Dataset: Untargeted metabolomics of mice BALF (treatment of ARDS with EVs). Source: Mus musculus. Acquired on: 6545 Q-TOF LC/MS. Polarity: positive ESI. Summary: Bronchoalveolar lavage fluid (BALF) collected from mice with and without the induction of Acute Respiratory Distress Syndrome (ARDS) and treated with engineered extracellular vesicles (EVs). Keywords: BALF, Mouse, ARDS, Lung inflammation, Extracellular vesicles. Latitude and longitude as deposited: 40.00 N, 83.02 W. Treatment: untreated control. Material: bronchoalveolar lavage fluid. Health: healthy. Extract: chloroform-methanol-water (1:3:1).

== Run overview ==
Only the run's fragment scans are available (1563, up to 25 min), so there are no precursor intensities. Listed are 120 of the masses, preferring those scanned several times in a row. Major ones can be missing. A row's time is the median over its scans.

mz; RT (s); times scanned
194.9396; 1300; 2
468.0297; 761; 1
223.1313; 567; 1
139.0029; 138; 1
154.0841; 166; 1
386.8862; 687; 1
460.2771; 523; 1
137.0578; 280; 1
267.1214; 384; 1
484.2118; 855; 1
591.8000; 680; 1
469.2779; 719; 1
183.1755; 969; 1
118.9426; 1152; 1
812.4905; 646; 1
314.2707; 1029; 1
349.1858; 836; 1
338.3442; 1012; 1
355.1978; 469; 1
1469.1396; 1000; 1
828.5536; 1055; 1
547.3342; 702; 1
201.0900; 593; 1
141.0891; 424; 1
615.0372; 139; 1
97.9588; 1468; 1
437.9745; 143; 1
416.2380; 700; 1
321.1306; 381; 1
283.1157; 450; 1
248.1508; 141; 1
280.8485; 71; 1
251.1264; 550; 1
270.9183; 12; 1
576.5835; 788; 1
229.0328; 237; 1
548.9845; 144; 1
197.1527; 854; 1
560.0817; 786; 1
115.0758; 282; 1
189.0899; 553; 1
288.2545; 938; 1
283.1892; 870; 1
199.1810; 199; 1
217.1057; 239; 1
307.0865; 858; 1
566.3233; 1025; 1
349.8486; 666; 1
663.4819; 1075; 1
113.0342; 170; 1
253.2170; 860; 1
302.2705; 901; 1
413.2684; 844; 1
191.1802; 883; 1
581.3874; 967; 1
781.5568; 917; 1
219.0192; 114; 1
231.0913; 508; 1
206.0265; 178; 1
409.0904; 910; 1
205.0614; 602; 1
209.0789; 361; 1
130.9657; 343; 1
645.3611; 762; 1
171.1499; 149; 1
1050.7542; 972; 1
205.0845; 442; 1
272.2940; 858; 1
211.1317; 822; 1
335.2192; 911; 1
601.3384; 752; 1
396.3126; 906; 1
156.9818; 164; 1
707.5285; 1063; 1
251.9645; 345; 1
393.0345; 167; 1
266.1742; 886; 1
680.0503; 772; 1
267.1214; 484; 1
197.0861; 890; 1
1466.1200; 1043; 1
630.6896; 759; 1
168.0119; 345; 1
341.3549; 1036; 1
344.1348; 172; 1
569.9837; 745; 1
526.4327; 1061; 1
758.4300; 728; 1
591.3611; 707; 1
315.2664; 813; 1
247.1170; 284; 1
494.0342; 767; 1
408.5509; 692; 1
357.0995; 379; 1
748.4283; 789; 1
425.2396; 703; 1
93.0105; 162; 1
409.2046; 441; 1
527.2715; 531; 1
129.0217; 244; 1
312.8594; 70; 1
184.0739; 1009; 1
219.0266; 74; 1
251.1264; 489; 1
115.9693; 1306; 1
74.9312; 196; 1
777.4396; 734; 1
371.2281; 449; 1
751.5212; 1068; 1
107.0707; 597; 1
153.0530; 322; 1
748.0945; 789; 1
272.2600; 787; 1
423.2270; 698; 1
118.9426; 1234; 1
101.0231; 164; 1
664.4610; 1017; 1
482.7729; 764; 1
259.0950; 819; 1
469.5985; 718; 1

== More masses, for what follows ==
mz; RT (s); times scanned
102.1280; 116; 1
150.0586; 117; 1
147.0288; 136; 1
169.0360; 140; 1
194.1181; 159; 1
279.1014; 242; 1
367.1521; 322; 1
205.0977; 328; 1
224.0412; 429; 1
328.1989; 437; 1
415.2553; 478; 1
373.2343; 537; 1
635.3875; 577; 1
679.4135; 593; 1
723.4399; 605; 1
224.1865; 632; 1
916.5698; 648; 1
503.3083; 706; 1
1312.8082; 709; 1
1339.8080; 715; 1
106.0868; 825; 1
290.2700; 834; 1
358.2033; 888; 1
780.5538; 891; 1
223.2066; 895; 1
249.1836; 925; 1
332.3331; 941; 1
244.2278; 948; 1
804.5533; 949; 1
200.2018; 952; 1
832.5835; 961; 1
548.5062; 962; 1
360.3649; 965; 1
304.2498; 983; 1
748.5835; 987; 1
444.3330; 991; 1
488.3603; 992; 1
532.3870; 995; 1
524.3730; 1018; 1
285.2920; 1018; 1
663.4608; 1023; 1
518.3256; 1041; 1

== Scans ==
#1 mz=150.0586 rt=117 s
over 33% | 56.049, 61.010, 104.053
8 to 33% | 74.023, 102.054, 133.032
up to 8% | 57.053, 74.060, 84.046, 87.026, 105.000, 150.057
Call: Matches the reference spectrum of Methionine. Formula C5H11NO2S, ion [M+H]+, structure CSCCC(N)C(=O)O. (Carboxylic acids and derivatives)

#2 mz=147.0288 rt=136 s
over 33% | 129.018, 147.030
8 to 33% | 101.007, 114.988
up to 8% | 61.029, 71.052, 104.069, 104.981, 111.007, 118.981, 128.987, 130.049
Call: Mass differences fit H2O to 129.018. Tentatively 3-hydroxypent-2-enedioic acid, O=C(O)C=C(O)CC(=O)O (C5H6O5, [M+H]+).
Structure candidates for C5H6O5 [M+H]+, most likely first: 3-hydroxypent-2-enedioic acid, O=C(O)C=C(O)CC(=O)O: 0.55 | something else: 0.45

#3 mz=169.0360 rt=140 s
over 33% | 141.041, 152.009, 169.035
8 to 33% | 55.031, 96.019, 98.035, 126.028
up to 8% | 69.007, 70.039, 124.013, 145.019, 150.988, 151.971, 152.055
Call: [M+H]+ of Uric acid (C5H4N4O3); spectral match. O=c1[nH]c(=O)c2[nH]c(=O)[nH]c2[nH]1 Isomers are not excluded. Compound class: Organoheterocyclic compounds / Imidazopyrimidines.

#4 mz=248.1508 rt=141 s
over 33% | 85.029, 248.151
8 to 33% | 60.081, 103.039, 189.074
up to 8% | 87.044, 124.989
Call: Fragments are those of a acylcarnitine. Mass fits CAR 4:0;O, C11H21NO5, as [M+H]+.

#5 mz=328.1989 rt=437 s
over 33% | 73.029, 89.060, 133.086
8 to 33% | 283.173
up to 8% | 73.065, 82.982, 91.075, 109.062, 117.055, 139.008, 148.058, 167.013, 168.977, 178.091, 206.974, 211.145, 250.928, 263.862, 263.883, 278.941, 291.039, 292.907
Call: Tentatively O=COCCOCCOCCOCCOCCOCCO (C13H26O8, [M+NH4]+). Likely class: Carboxylic acids and derivatives. This scan alone may not settle the call.
Structure candidates for C13H26O8 [M+NH4]+, most likely first: O=COCCOCCOCCOCCOCCOCCO: 0.68 | something else: 0.32

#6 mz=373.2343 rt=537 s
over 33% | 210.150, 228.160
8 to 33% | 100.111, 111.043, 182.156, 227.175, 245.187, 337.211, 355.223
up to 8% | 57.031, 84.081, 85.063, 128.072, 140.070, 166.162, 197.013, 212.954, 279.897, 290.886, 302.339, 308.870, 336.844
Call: Mass differences fit H2O to 355.223, C6H10O4 to 227.175. Tentatively O=C(O)CCCCC(=O)NCCCCCCNC(=O)CCCCC(=O)O (C18H32N2O6, [M+H]+).
Structure candidates for C18H32N2O6 [M+H]+, most likely first: O=C(O)CCCCC(=O)NCCCCCCNC(=O)CCCCC(=O)O: 0.65 | CC1(C)OC(=O)N(CCCCCCN2C(=O)OC(C)(C)C2(C)O)C1(C)O: 0.04 | something else: 0.31

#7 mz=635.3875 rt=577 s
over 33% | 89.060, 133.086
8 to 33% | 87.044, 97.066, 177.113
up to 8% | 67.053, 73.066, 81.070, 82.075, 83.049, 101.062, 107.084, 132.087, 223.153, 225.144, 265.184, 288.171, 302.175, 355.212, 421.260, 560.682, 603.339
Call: [M+H]+ of C28H58O15, probably HO-PEG14-OH, OCCOCCOCCOCCOCCOCCOCCOCCOCCOCCOCCOCCOCCOCCO. Likely class: Organooxygen compounds.
Structure candidates for C28H58O15 [M+H]+, most likely first: HO-PEG14-OH, OCCOCCOCCOCCOCCOCCOCCOCCOCCOCCOCCOCCOCCOCCO: 0.78 | something else: 0.22

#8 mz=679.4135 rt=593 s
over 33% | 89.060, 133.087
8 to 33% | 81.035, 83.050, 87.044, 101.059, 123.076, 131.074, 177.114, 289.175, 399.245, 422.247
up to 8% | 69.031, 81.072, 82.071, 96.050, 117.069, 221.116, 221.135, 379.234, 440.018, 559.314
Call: [M+H]+ of C30H62O16, probably HO-PEG15-OH, OCCOCCOCCOCCOCCOCCOCCOCCOCCOCCOCCOCCOCCOCCOCCO. This scan alone may not settle the call.
Structure candidates for C30H62O16 [M+H]+, most likely first: HO-PEG15-OH, OCCOCCOCCOCCOCCOCCOCCOCCOCCOCCOCCOCCOCCOCCOCCO: 0.83 | something else: 0.17

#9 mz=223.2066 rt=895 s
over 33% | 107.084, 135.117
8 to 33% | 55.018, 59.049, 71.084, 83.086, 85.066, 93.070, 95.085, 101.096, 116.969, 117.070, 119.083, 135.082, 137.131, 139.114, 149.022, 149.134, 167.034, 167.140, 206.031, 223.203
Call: Tentatively Cedrol, CC1CCC2C(C)(C)C3CC12CCC3(C)O (C15H26O, [M+H]+).

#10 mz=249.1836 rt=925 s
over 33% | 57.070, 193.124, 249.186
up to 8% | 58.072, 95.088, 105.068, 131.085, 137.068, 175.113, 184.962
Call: Tentatively 3',5'-Bis(tert-butyl)-4'-hydroxyacetophenone, CC(=O)c1cc(C(C)(C)C)c(O)c(C(C)(C)C)c1 (C16H24O2, [M+H]+).
Structure candidates for C16H24O2 [M+H]+, most likely first: 3',5'-Bis(tert-butyl)-4'-hydroxyacetophenone, CC(=O)c1cc(C(C)(C)C)c(O)c(C(C)(C)C)c1: 0.56 | something else: 0.44

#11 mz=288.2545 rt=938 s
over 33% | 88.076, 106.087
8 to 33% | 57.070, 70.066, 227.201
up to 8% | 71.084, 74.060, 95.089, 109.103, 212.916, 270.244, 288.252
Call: Putatively Lauryl diethanolamide (C16H33NO3, [M+H]+): C(CC)CCCCCCCCC(=O)N(CCO)CCO Branching and double-bond position are not determined by this spectrum.

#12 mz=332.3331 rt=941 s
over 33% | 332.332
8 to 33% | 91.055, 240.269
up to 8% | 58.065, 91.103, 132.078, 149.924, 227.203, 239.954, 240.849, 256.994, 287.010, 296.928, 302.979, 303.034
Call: [M]+ of C23H42N: Benzyl-dimethyl-tetradecylammonium, CCCCCCCCCCCCCC[N+](C)(C)Cc1ccccc1, or an isomer much like it. Likely class: Benzene and substituted derivatives.

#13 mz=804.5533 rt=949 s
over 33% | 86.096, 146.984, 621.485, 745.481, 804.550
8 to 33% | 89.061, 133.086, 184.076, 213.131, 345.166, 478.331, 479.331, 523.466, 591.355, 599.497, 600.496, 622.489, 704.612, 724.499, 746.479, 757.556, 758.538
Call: Mass differences fit C3H9N to 745.481. Likely the lipid PC 36:4 (C44H80NO8P, [M+Na]+).

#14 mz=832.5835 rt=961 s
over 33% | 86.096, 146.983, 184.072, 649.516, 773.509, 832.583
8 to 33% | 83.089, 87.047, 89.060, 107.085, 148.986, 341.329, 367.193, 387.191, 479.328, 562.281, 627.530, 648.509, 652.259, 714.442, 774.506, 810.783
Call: Mass differences fit C3H9N to 773.509. Likely the lipid PC 38:4 (C46H84NO8P, [M+Na]+).

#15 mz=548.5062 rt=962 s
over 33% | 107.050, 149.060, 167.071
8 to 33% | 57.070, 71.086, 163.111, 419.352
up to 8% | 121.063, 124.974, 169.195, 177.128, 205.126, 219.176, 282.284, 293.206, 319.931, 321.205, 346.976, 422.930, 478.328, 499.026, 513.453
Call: Tentatively Irganox 1076, CCCCCCCCCCCCCCCCCCOC(=O)CCc1cc(C(C)(C)C)c(O)c(C(C)(C)C)c1 or a related isomer (C35H62O3, [M+NH4]+).

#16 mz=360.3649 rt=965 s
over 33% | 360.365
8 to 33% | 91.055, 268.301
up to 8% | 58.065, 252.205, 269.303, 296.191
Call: [M]+ of C25H46N: Cetalkonium, CCCCCCCCCCCCCCCC[N+](C)(C)Cc1ccccc1, or an isomer much like it.

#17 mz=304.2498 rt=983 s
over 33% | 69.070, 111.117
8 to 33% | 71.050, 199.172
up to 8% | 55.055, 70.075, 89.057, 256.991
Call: [M+NH4]+ of C16H30O4, probably 2,2,4-Trimethyl-1,3-pentadienol diisobutyrate, CC(C)C(=O)OCC(C)(C)C(OC(=O)C(C)C)C(C)C. Likely class: Carboxylic acids and derivatives.
Structure candidates for C16H30O4 [M+NH4]+, most likely first: 2,2,4-Trimethyl-1,3-pentadienol diisobutyrate, CC(C)C(=O)OCC(C)(C)C(OC(=O)C(C)C)C(C)C: 0.87 | (3-butanoyloxy-2,2,4-trimethylpentyl) butanoate, CCCC(=O)OCC(C)(C)C(OC(=O)CCC)C(C)C: 0.04 | something else: 0.09

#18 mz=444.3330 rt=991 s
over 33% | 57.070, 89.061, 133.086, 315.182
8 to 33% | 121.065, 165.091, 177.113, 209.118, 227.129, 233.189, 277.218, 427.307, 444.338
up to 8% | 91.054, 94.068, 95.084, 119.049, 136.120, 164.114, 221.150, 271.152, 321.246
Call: [M+NH4]+ of C24H42O6, probably CC(C)(C)CC(C)(C)c1ccc(OCCOCCOCCOCCOCCO)cc1. Likely class: Benzene and substituted derivatives.
Structure candidates for C24H42O6 [M+NH4]+, most likely first: CC(C)(C)CC(C)(C)c1ccc(OCCOCCOCCOCCOCCO)cc1: 0.76 | something else: 0.24

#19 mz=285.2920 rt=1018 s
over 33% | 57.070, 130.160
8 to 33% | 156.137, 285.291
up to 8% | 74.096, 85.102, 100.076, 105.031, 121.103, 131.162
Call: [M+H]+ of C17H36N2O, probably 1,1,3,3-Tetrabutylurea, CCCCN(CCCC)C(O)=[N+](CCCC)CCCC.
Structure candidates for C17H37N2O [M+H]+, most likely first: 1,1,3,3-Tetrabutylurea, CCCCN(CCCC)C(O)=[N+](CCCC)CCCC: 0.72 | something else: 0.28

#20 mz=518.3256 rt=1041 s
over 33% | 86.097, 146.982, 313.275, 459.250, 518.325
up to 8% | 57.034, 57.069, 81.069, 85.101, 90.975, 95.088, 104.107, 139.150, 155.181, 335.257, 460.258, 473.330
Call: Mass differences fit C3H9N to 459.250. Likely the lipid LPC 16:0 (C24H50NO7P, [M+Na]+).

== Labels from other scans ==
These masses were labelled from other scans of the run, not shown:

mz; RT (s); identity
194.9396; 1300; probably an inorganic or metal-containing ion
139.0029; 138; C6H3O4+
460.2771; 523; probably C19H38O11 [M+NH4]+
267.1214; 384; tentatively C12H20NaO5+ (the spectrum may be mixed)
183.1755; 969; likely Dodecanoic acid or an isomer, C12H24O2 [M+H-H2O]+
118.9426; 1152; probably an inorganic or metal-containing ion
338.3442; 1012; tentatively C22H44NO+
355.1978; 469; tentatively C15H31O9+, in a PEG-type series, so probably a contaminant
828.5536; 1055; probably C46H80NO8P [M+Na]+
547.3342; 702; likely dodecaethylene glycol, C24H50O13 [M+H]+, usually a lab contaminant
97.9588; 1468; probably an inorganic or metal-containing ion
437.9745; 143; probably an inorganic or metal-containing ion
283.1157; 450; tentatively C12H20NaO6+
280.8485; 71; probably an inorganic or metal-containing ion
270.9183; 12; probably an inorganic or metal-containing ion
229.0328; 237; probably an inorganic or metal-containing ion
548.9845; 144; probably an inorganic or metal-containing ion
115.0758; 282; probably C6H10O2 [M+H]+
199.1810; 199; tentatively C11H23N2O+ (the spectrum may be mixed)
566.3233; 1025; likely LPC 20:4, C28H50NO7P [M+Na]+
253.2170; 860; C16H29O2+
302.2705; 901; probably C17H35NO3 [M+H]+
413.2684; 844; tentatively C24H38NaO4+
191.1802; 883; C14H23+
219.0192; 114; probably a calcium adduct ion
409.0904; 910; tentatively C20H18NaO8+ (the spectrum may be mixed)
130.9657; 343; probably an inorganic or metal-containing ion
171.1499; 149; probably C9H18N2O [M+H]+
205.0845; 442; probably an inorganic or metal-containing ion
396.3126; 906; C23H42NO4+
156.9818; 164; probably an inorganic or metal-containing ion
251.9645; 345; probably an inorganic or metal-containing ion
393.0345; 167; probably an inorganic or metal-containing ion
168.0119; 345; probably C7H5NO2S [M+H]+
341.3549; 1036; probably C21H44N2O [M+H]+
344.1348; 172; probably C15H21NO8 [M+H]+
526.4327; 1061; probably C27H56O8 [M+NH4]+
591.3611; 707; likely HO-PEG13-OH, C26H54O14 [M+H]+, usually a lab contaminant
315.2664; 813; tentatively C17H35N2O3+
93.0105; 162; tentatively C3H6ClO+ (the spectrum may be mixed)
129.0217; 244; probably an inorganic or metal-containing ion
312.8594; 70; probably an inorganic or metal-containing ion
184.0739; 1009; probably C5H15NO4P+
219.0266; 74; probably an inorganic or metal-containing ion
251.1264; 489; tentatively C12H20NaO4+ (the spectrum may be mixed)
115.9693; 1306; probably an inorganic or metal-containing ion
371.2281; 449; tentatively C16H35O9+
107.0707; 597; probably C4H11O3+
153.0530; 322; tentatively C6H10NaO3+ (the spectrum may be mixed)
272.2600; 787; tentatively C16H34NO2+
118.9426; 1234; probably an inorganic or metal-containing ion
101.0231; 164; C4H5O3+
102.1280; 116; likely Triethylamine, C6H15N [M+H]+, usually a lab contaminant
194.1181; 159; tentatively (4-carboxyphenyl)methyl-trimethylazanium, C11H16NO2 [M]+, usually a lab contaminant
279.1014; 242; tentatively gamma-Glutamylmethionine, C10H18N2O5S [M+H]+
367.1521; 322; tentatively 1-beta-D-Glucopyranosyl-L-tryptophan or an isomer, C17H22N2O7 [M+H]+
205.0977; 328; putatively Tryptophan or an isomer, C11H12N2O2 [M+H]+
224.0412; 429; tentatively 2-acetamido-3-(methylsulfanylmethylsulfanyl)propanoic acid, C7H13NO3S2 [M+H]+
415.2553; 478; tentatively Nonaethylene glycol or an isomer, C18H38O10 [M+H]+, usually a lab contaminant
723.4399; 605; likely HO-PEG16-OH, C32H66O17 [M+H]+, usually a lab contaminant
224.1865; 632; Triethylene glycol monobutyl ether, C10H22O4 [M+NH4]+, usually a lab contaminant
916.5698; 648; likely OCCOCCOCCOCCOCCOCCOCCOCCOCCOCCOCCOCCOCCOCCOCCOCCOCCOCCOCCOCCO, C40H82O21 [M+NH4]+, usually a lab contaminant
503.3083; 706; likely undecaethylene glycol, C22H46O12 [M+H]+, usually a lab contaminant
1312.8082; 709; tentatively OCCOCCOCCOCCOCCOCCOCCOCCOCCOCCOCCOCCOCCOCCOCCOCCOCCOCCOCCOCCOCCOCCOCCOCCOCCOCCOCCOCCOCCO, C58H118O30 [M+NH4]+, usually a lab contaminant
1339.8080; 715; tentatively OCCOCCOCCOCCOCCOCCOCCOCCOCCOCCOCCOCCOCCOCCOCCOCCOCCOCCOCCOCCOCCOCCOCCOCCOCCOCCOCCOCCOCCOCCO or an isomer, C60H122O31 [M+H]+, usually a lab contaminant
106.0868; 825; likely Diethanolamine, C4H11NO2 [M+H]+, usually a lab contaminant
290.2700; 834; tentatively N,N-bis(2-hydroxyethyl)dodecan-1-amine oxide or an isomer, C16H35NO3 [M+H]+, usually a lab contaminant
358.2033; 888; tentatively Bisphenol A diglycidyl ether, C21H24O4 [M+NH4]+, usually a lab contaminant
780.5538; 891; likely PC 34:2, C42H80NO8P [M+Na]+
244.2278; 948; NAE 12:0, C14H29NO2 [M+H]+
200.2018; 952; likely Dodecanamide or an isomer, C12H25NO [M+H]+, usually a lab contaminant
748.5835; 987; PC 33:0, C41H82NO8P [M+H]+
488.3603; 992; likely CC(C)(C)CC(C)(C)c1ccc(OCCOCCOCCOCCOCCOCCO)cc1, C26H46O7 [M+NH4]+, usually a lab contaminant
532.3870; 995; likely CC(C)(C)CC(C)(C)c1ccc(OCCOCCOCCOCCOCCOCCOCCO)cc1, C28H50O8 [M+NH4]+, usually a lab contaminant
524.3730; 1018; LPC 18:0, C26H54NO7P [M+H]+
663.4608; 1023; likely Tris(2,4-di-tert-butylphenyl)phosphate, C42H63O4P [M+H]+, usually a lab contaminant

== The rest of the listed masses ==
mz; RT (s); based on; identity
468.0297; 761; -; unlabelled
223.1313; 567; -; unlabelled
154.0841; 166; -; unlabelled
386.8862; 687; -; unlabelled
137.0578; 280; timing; probably [M+Na]+ of the molecule that gives 115.0758 (C6H10O2)
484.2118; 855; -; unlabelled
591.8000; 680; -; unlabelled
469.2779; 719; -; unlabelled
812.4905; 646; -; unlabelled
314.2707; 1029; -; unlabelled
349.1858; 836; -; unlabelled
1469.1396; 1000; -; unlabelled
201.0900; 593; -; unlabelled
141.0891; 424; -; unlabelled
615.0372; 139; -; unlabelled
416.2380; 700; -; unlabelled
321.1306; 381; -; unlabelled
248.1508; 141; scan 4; CAR 4:0;O, C11H21NO5 [M+H]+
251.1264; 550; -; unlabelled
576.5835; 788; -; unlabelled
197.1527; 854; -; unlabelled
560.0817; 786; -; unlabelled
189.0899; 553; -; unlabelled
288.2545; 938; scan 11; putatively Lauryl diethanolamide or an isomer, C16H33NO3 [M+H]+, usually a lab contaminant
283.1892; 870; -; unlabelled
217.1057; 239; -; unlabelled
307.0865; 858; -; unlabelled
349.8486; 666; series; probably a PEG-type polymer or detergent, in a series 44.026 Da apart in neutral mass
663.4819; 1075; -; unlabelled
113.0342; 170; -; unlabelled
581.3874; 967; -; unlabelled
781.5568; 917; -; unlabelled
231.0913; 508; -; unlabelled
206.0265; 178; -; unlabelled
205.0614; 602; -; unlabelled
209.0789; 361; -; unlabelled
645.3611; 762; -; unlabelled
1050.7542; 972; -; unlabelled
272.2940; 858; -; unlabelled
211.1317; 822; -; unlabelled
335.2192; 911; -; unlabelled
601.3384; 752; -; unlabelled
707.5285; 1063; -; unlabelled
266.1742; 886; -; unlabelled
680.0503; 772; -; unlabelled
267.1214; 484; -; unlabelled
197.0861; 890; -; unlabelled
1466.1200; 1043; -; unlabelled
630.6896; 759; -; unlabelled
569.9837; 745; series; probably a PEG-type polymer or detergent, in a series 44.026 Da apart in neutral mass
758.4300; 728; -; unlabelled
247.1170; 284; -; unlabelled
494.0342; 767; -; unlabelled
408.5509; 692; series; probably a PEG-type polymer or detergent, in a series 44.026 Da apart in neutral mass
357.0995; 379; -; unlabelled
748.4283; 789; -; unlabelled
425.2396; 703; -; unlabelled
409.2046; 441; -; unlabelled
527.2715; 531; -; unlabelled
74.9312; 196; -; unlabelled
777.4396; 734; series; probably a PEG-type polymer or detergent, in a series 44.026 Da apart in neutral mass
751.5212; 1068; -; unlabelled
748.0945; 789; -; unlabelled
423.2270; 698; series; probably a PEG-type polymer or detergent, in a series 44.026 Da apart in neutral mass
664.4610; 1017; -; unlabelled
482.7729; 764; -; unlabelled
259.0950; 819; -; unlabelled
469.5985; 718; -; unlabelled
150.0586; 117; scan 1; putatively Methionine, C5H11NO2S [M+H]+
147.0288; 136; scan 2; tentatively 3-hydroxypent-2-enedioic acid, C5H6O5 [M+H]+
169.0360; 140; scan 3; putatively Uric acid, C5H4N4O3 [M+H]+
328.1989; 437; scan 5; tentatively O=COCCOCCOCCOCCOCCOCCO, C13H26O8 [M+NH4]+, usually a lab contaminant
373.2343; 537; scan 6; tentatively O=C(O)CCCCC(=O)NCCCCCCNC(=O)CCCCC(=O)O, C18H32N2O6 [M+H]+, usually a lab contaminant
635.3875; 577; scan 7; likely HO-PEG14-OH, C28H58O15 [M+H]+, usually a lab contaminant
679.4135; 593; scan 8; likely HO-PEG15-OH, C30H62O16 [M+H]+, usually a lab contaminant
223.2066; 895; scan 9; tentatively Cedrol, C15H26O [M+H]+
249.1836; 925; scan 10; tentatively 3',5'-Bis(tert-butyl)-4'-hydroxyacetophenone, C16H24O2 [M+H]+, usually a lab contaminant
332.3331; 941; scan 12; Benzyl-dimethyl-tetradecylammonium or an isomer, C23H42N [M]+, usually a lab contaminant
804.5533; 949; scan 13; likely PC 36:4, C44H80NO8P [M+Na]+
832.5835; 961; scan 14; likely PC 38:4, C46H84NO8P [M+Na]+
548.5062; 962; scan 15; tentatively Irganox 1076 or an isomer, C35H62O3 [M+NH4]+, usually a lab contaminant
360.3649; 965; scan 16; Cetalkonium or an isomer, C25H46N [M]+, usually a lab contaminant
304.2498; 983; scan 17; likely 2,2,4-Trimethyl-1,3-pentadienol diisobutyrate, C16H30O4 [M+NH4]+, usually a lab contaminant
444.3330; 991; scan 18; likely CC(C)(C)CC(C)(C)c1ccc(OCCOCCOCCOCCOCCO)cc1, C24H42O6 [M+NH4]+, usually a lab contaminant
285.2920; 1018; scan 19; likely 1,1,3,3-Tetrabutylurea, C17H36N2O [M+H]+, usually a lab contaminant
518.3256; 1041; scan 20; likely LPC 16:0, C24H50NO7P [M+Na]+

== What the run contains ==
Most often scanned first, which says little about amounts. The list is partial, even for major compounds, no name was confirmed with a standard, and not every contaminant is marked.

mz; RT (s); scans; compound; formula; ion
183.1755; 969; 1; likely Dodecanoic acid or an isomer; C12H24O2; [M+H-H2O]+
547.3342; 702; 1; likely dodecaethylene glycol, usually a lab contaminant; C24H50O13; [M+H]+
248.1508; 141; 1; CAR 4:0;O; C11H21NO5; [M+H]+
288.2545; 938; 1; putatively Lauryl diethanolamide or an isomer, usually a lab contaminant; C16H33NO3; [M+H]+
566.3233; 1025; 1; likely LPC 20:4; C28H50NO7P; [M+Na]+
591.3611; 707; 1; likely HO-PEG13-OH, usually a lab contaminant; C26H54O14; [M+H]+
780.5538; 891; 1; likely PC 34:2; C42H80NO8P; [M+Na]+
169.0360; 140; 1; putatively Uric acid; C5H4N4O3; [M+H]+
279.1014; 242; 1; tentatively gamma-Glutamylmethionine; C10H18N2O5S; [M+H]+
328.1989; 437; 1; tentatively O=COCCOCCOCCOCCOCCOCCO, usually a lab contaminant; C13H26O8; [M+NH4]+
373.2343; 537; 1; tentatively O=C(O)CCCCC(=O)NCCCCCCNC(=O)CCCCC(=O)O, usually a lab contaminant; C18H32N2O6; [M+H]+
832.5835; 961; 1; likely PC 38:4; C46H84NO8P; [M+Na]+
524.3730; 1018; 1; LPC 18:0; C26H54NO7P; [M+H]+
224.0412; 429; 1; tentatively 2-acetamido-3-(methylsulfanylmethylsulfanyl)propanoic acid; C7H13NO3S2; [M+H]+
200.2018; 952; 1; likely Dodecanamide or an isomer, usually a lab contaminant; C12H25NO; [M+H]+
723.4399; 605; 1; likely HO-PEG16-OH, usually a lab contaminant; C32H66O17; [M+H]+
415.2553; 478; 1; tentatively Nonaethylene glycol or an isomer, usually a lab contaminant; C18H38O10; [M+H]+
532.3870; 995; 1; likely CC(C)(C)CC(C)(C)c1ccc(OCCOCCOCCOCCOCCOCCOCCO)cc1, usually a lab contaminant; C28H50O8; [M+NH4]+
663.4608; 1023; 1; likely Tris(2,4-di-tert-butylphenyl)phosphate, usually a lab contaminant; C42H63O4P; [M+H]+
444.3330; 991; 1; likely CC(C)(C)CC(C)(C)c1ccc(OCCOCCOCCOCCOCCO)cc1, usually a lab contaminant; C24H42O6; [M+NH4]+
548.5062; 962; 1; tentatively Irganox 1076 or an isomer, usually a lab contaminant; C35H62O3; [M+NH4]+
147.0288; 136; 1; tentatively 3-hydroxypent-2-enedioic acid; C5H6O5; [M+H]+
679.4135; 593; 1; likely HO-PEG15-OH, usually a lab contaminant; C30H62O16; [M+H]+
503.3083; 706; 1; likely undecaethylene glycol, usually a lab contaminant; C22H46O12; [M+H]+
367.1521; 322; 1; tentatively 1-beta-D-Glucopyranosyl-L-tryptophan or an isomer; C17H22N2O7; [M+H]+
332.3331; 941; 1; Benzyl-dimethyl-tetradecylammonium or an isomer, usually a lab contaminant; C23H42N; [M]+
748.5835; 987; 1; PC 33:0; C41H82NO8P; [M+H]+
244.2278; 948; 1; NAE 12:0; C14H29NO2; [M+H]+
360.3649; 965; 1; Cetalkonium or an isomer, usually a lab contaminant; C25H46N; [M]+
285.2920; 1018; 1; likely 1,1,3,3-Tetrabutylurea, usually a lab contaminant; C17H36N2O; [M+H]+
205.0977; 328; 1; putatively Tryptophan or an isomer; C11H12N2O2; [M+H]+
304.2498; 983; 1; likely 2,2,4-Trimethyl-1,3-pentadienol diisobutyrate, usually a lab contaminant; C16H30O4; [M+NH4]+
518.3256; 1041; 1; likely LPC 16:0; C24H50NO7P; [M+Na]+
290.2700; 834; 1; tentatively N,N-bis(2-hydroxyethyl)dodecan-1-amine oxide or an isomer, usually a lab contaminant; C16H35NO3; [M+H]+
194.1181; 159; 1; tentatively (4-carboxyphenyl)methyl-trimethylazanium, usually a lab contaminant; C11H16NO2; [M]+
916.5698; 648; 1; likely OCCOCCOCCOCCOCCOCCOCCOCCOCCOCCOCCOCCOCCOCCOCCOCCOCCOCCOCCOCCO, usually a lab contaminant; C40H82O21; [M+NH4]+
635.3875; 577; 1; likely HO-PEG14-OH, usually a lab contaminant; C28H58O15; [M+H]+
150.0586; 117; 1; putatively Methionine; C5H11NO2S; [M+H]+
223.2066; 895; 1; tentatively Cedrol; C15H26O; [M+H]+
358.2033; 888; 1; tentatively Bisphenol A diglycidyl ether, usually a lab contaminant; C21H24O4; [M+NH4]+
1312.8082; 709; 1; tentatively OCCOCCOCCOCCOCCOCCOCCOCCOCCOCCOCCOCCOCCOCCOCCOCCOCCOCCOCCOCCOCCOCCOCCOCCOCCOCCOCCOCCOCCO, usually a lab contaminant; C58H118O30; [M+NH4]+
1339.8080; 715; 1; tentatively OCCOCCOCCOCCOCCOCCOCCOCCOCCOCCOCCOCCOCCOCCOCCOCCOCCOCCOCCOCCOCCOCCOCCOCCOCCOCCOCCOCCOCCOCCO or an isomer, usually a lab contaminant; C60H122O31; [M+H]+
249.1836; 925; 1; tentatively 3',5'-Bis(tert-butyl)-4'-hydroxyacetophenone, usually a lab contaminant; C16H24O2; [M+H]+
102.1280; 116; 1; likely Triethylamine, usually a lab contaminant; C6H15N; [M+H]+
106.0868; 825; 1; likely Diethanolamine, usually a lab contaminant; C4H11NO2; [M+H]+
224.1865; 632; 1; Triethylene glycol monobutyl ether, usually a lab contaminant; C10H22O4; [M+NH4]+
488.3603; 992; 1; likely CC(C)(C)CC(C)(C)c1ccc(OCCOCCOCCOCCOCCOCCO)cc1, usually a lab contaminant; C26H46O7; [M+NH4]+
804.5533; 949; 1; likely PC 36:4; C44H80NO8P; [M+Na]+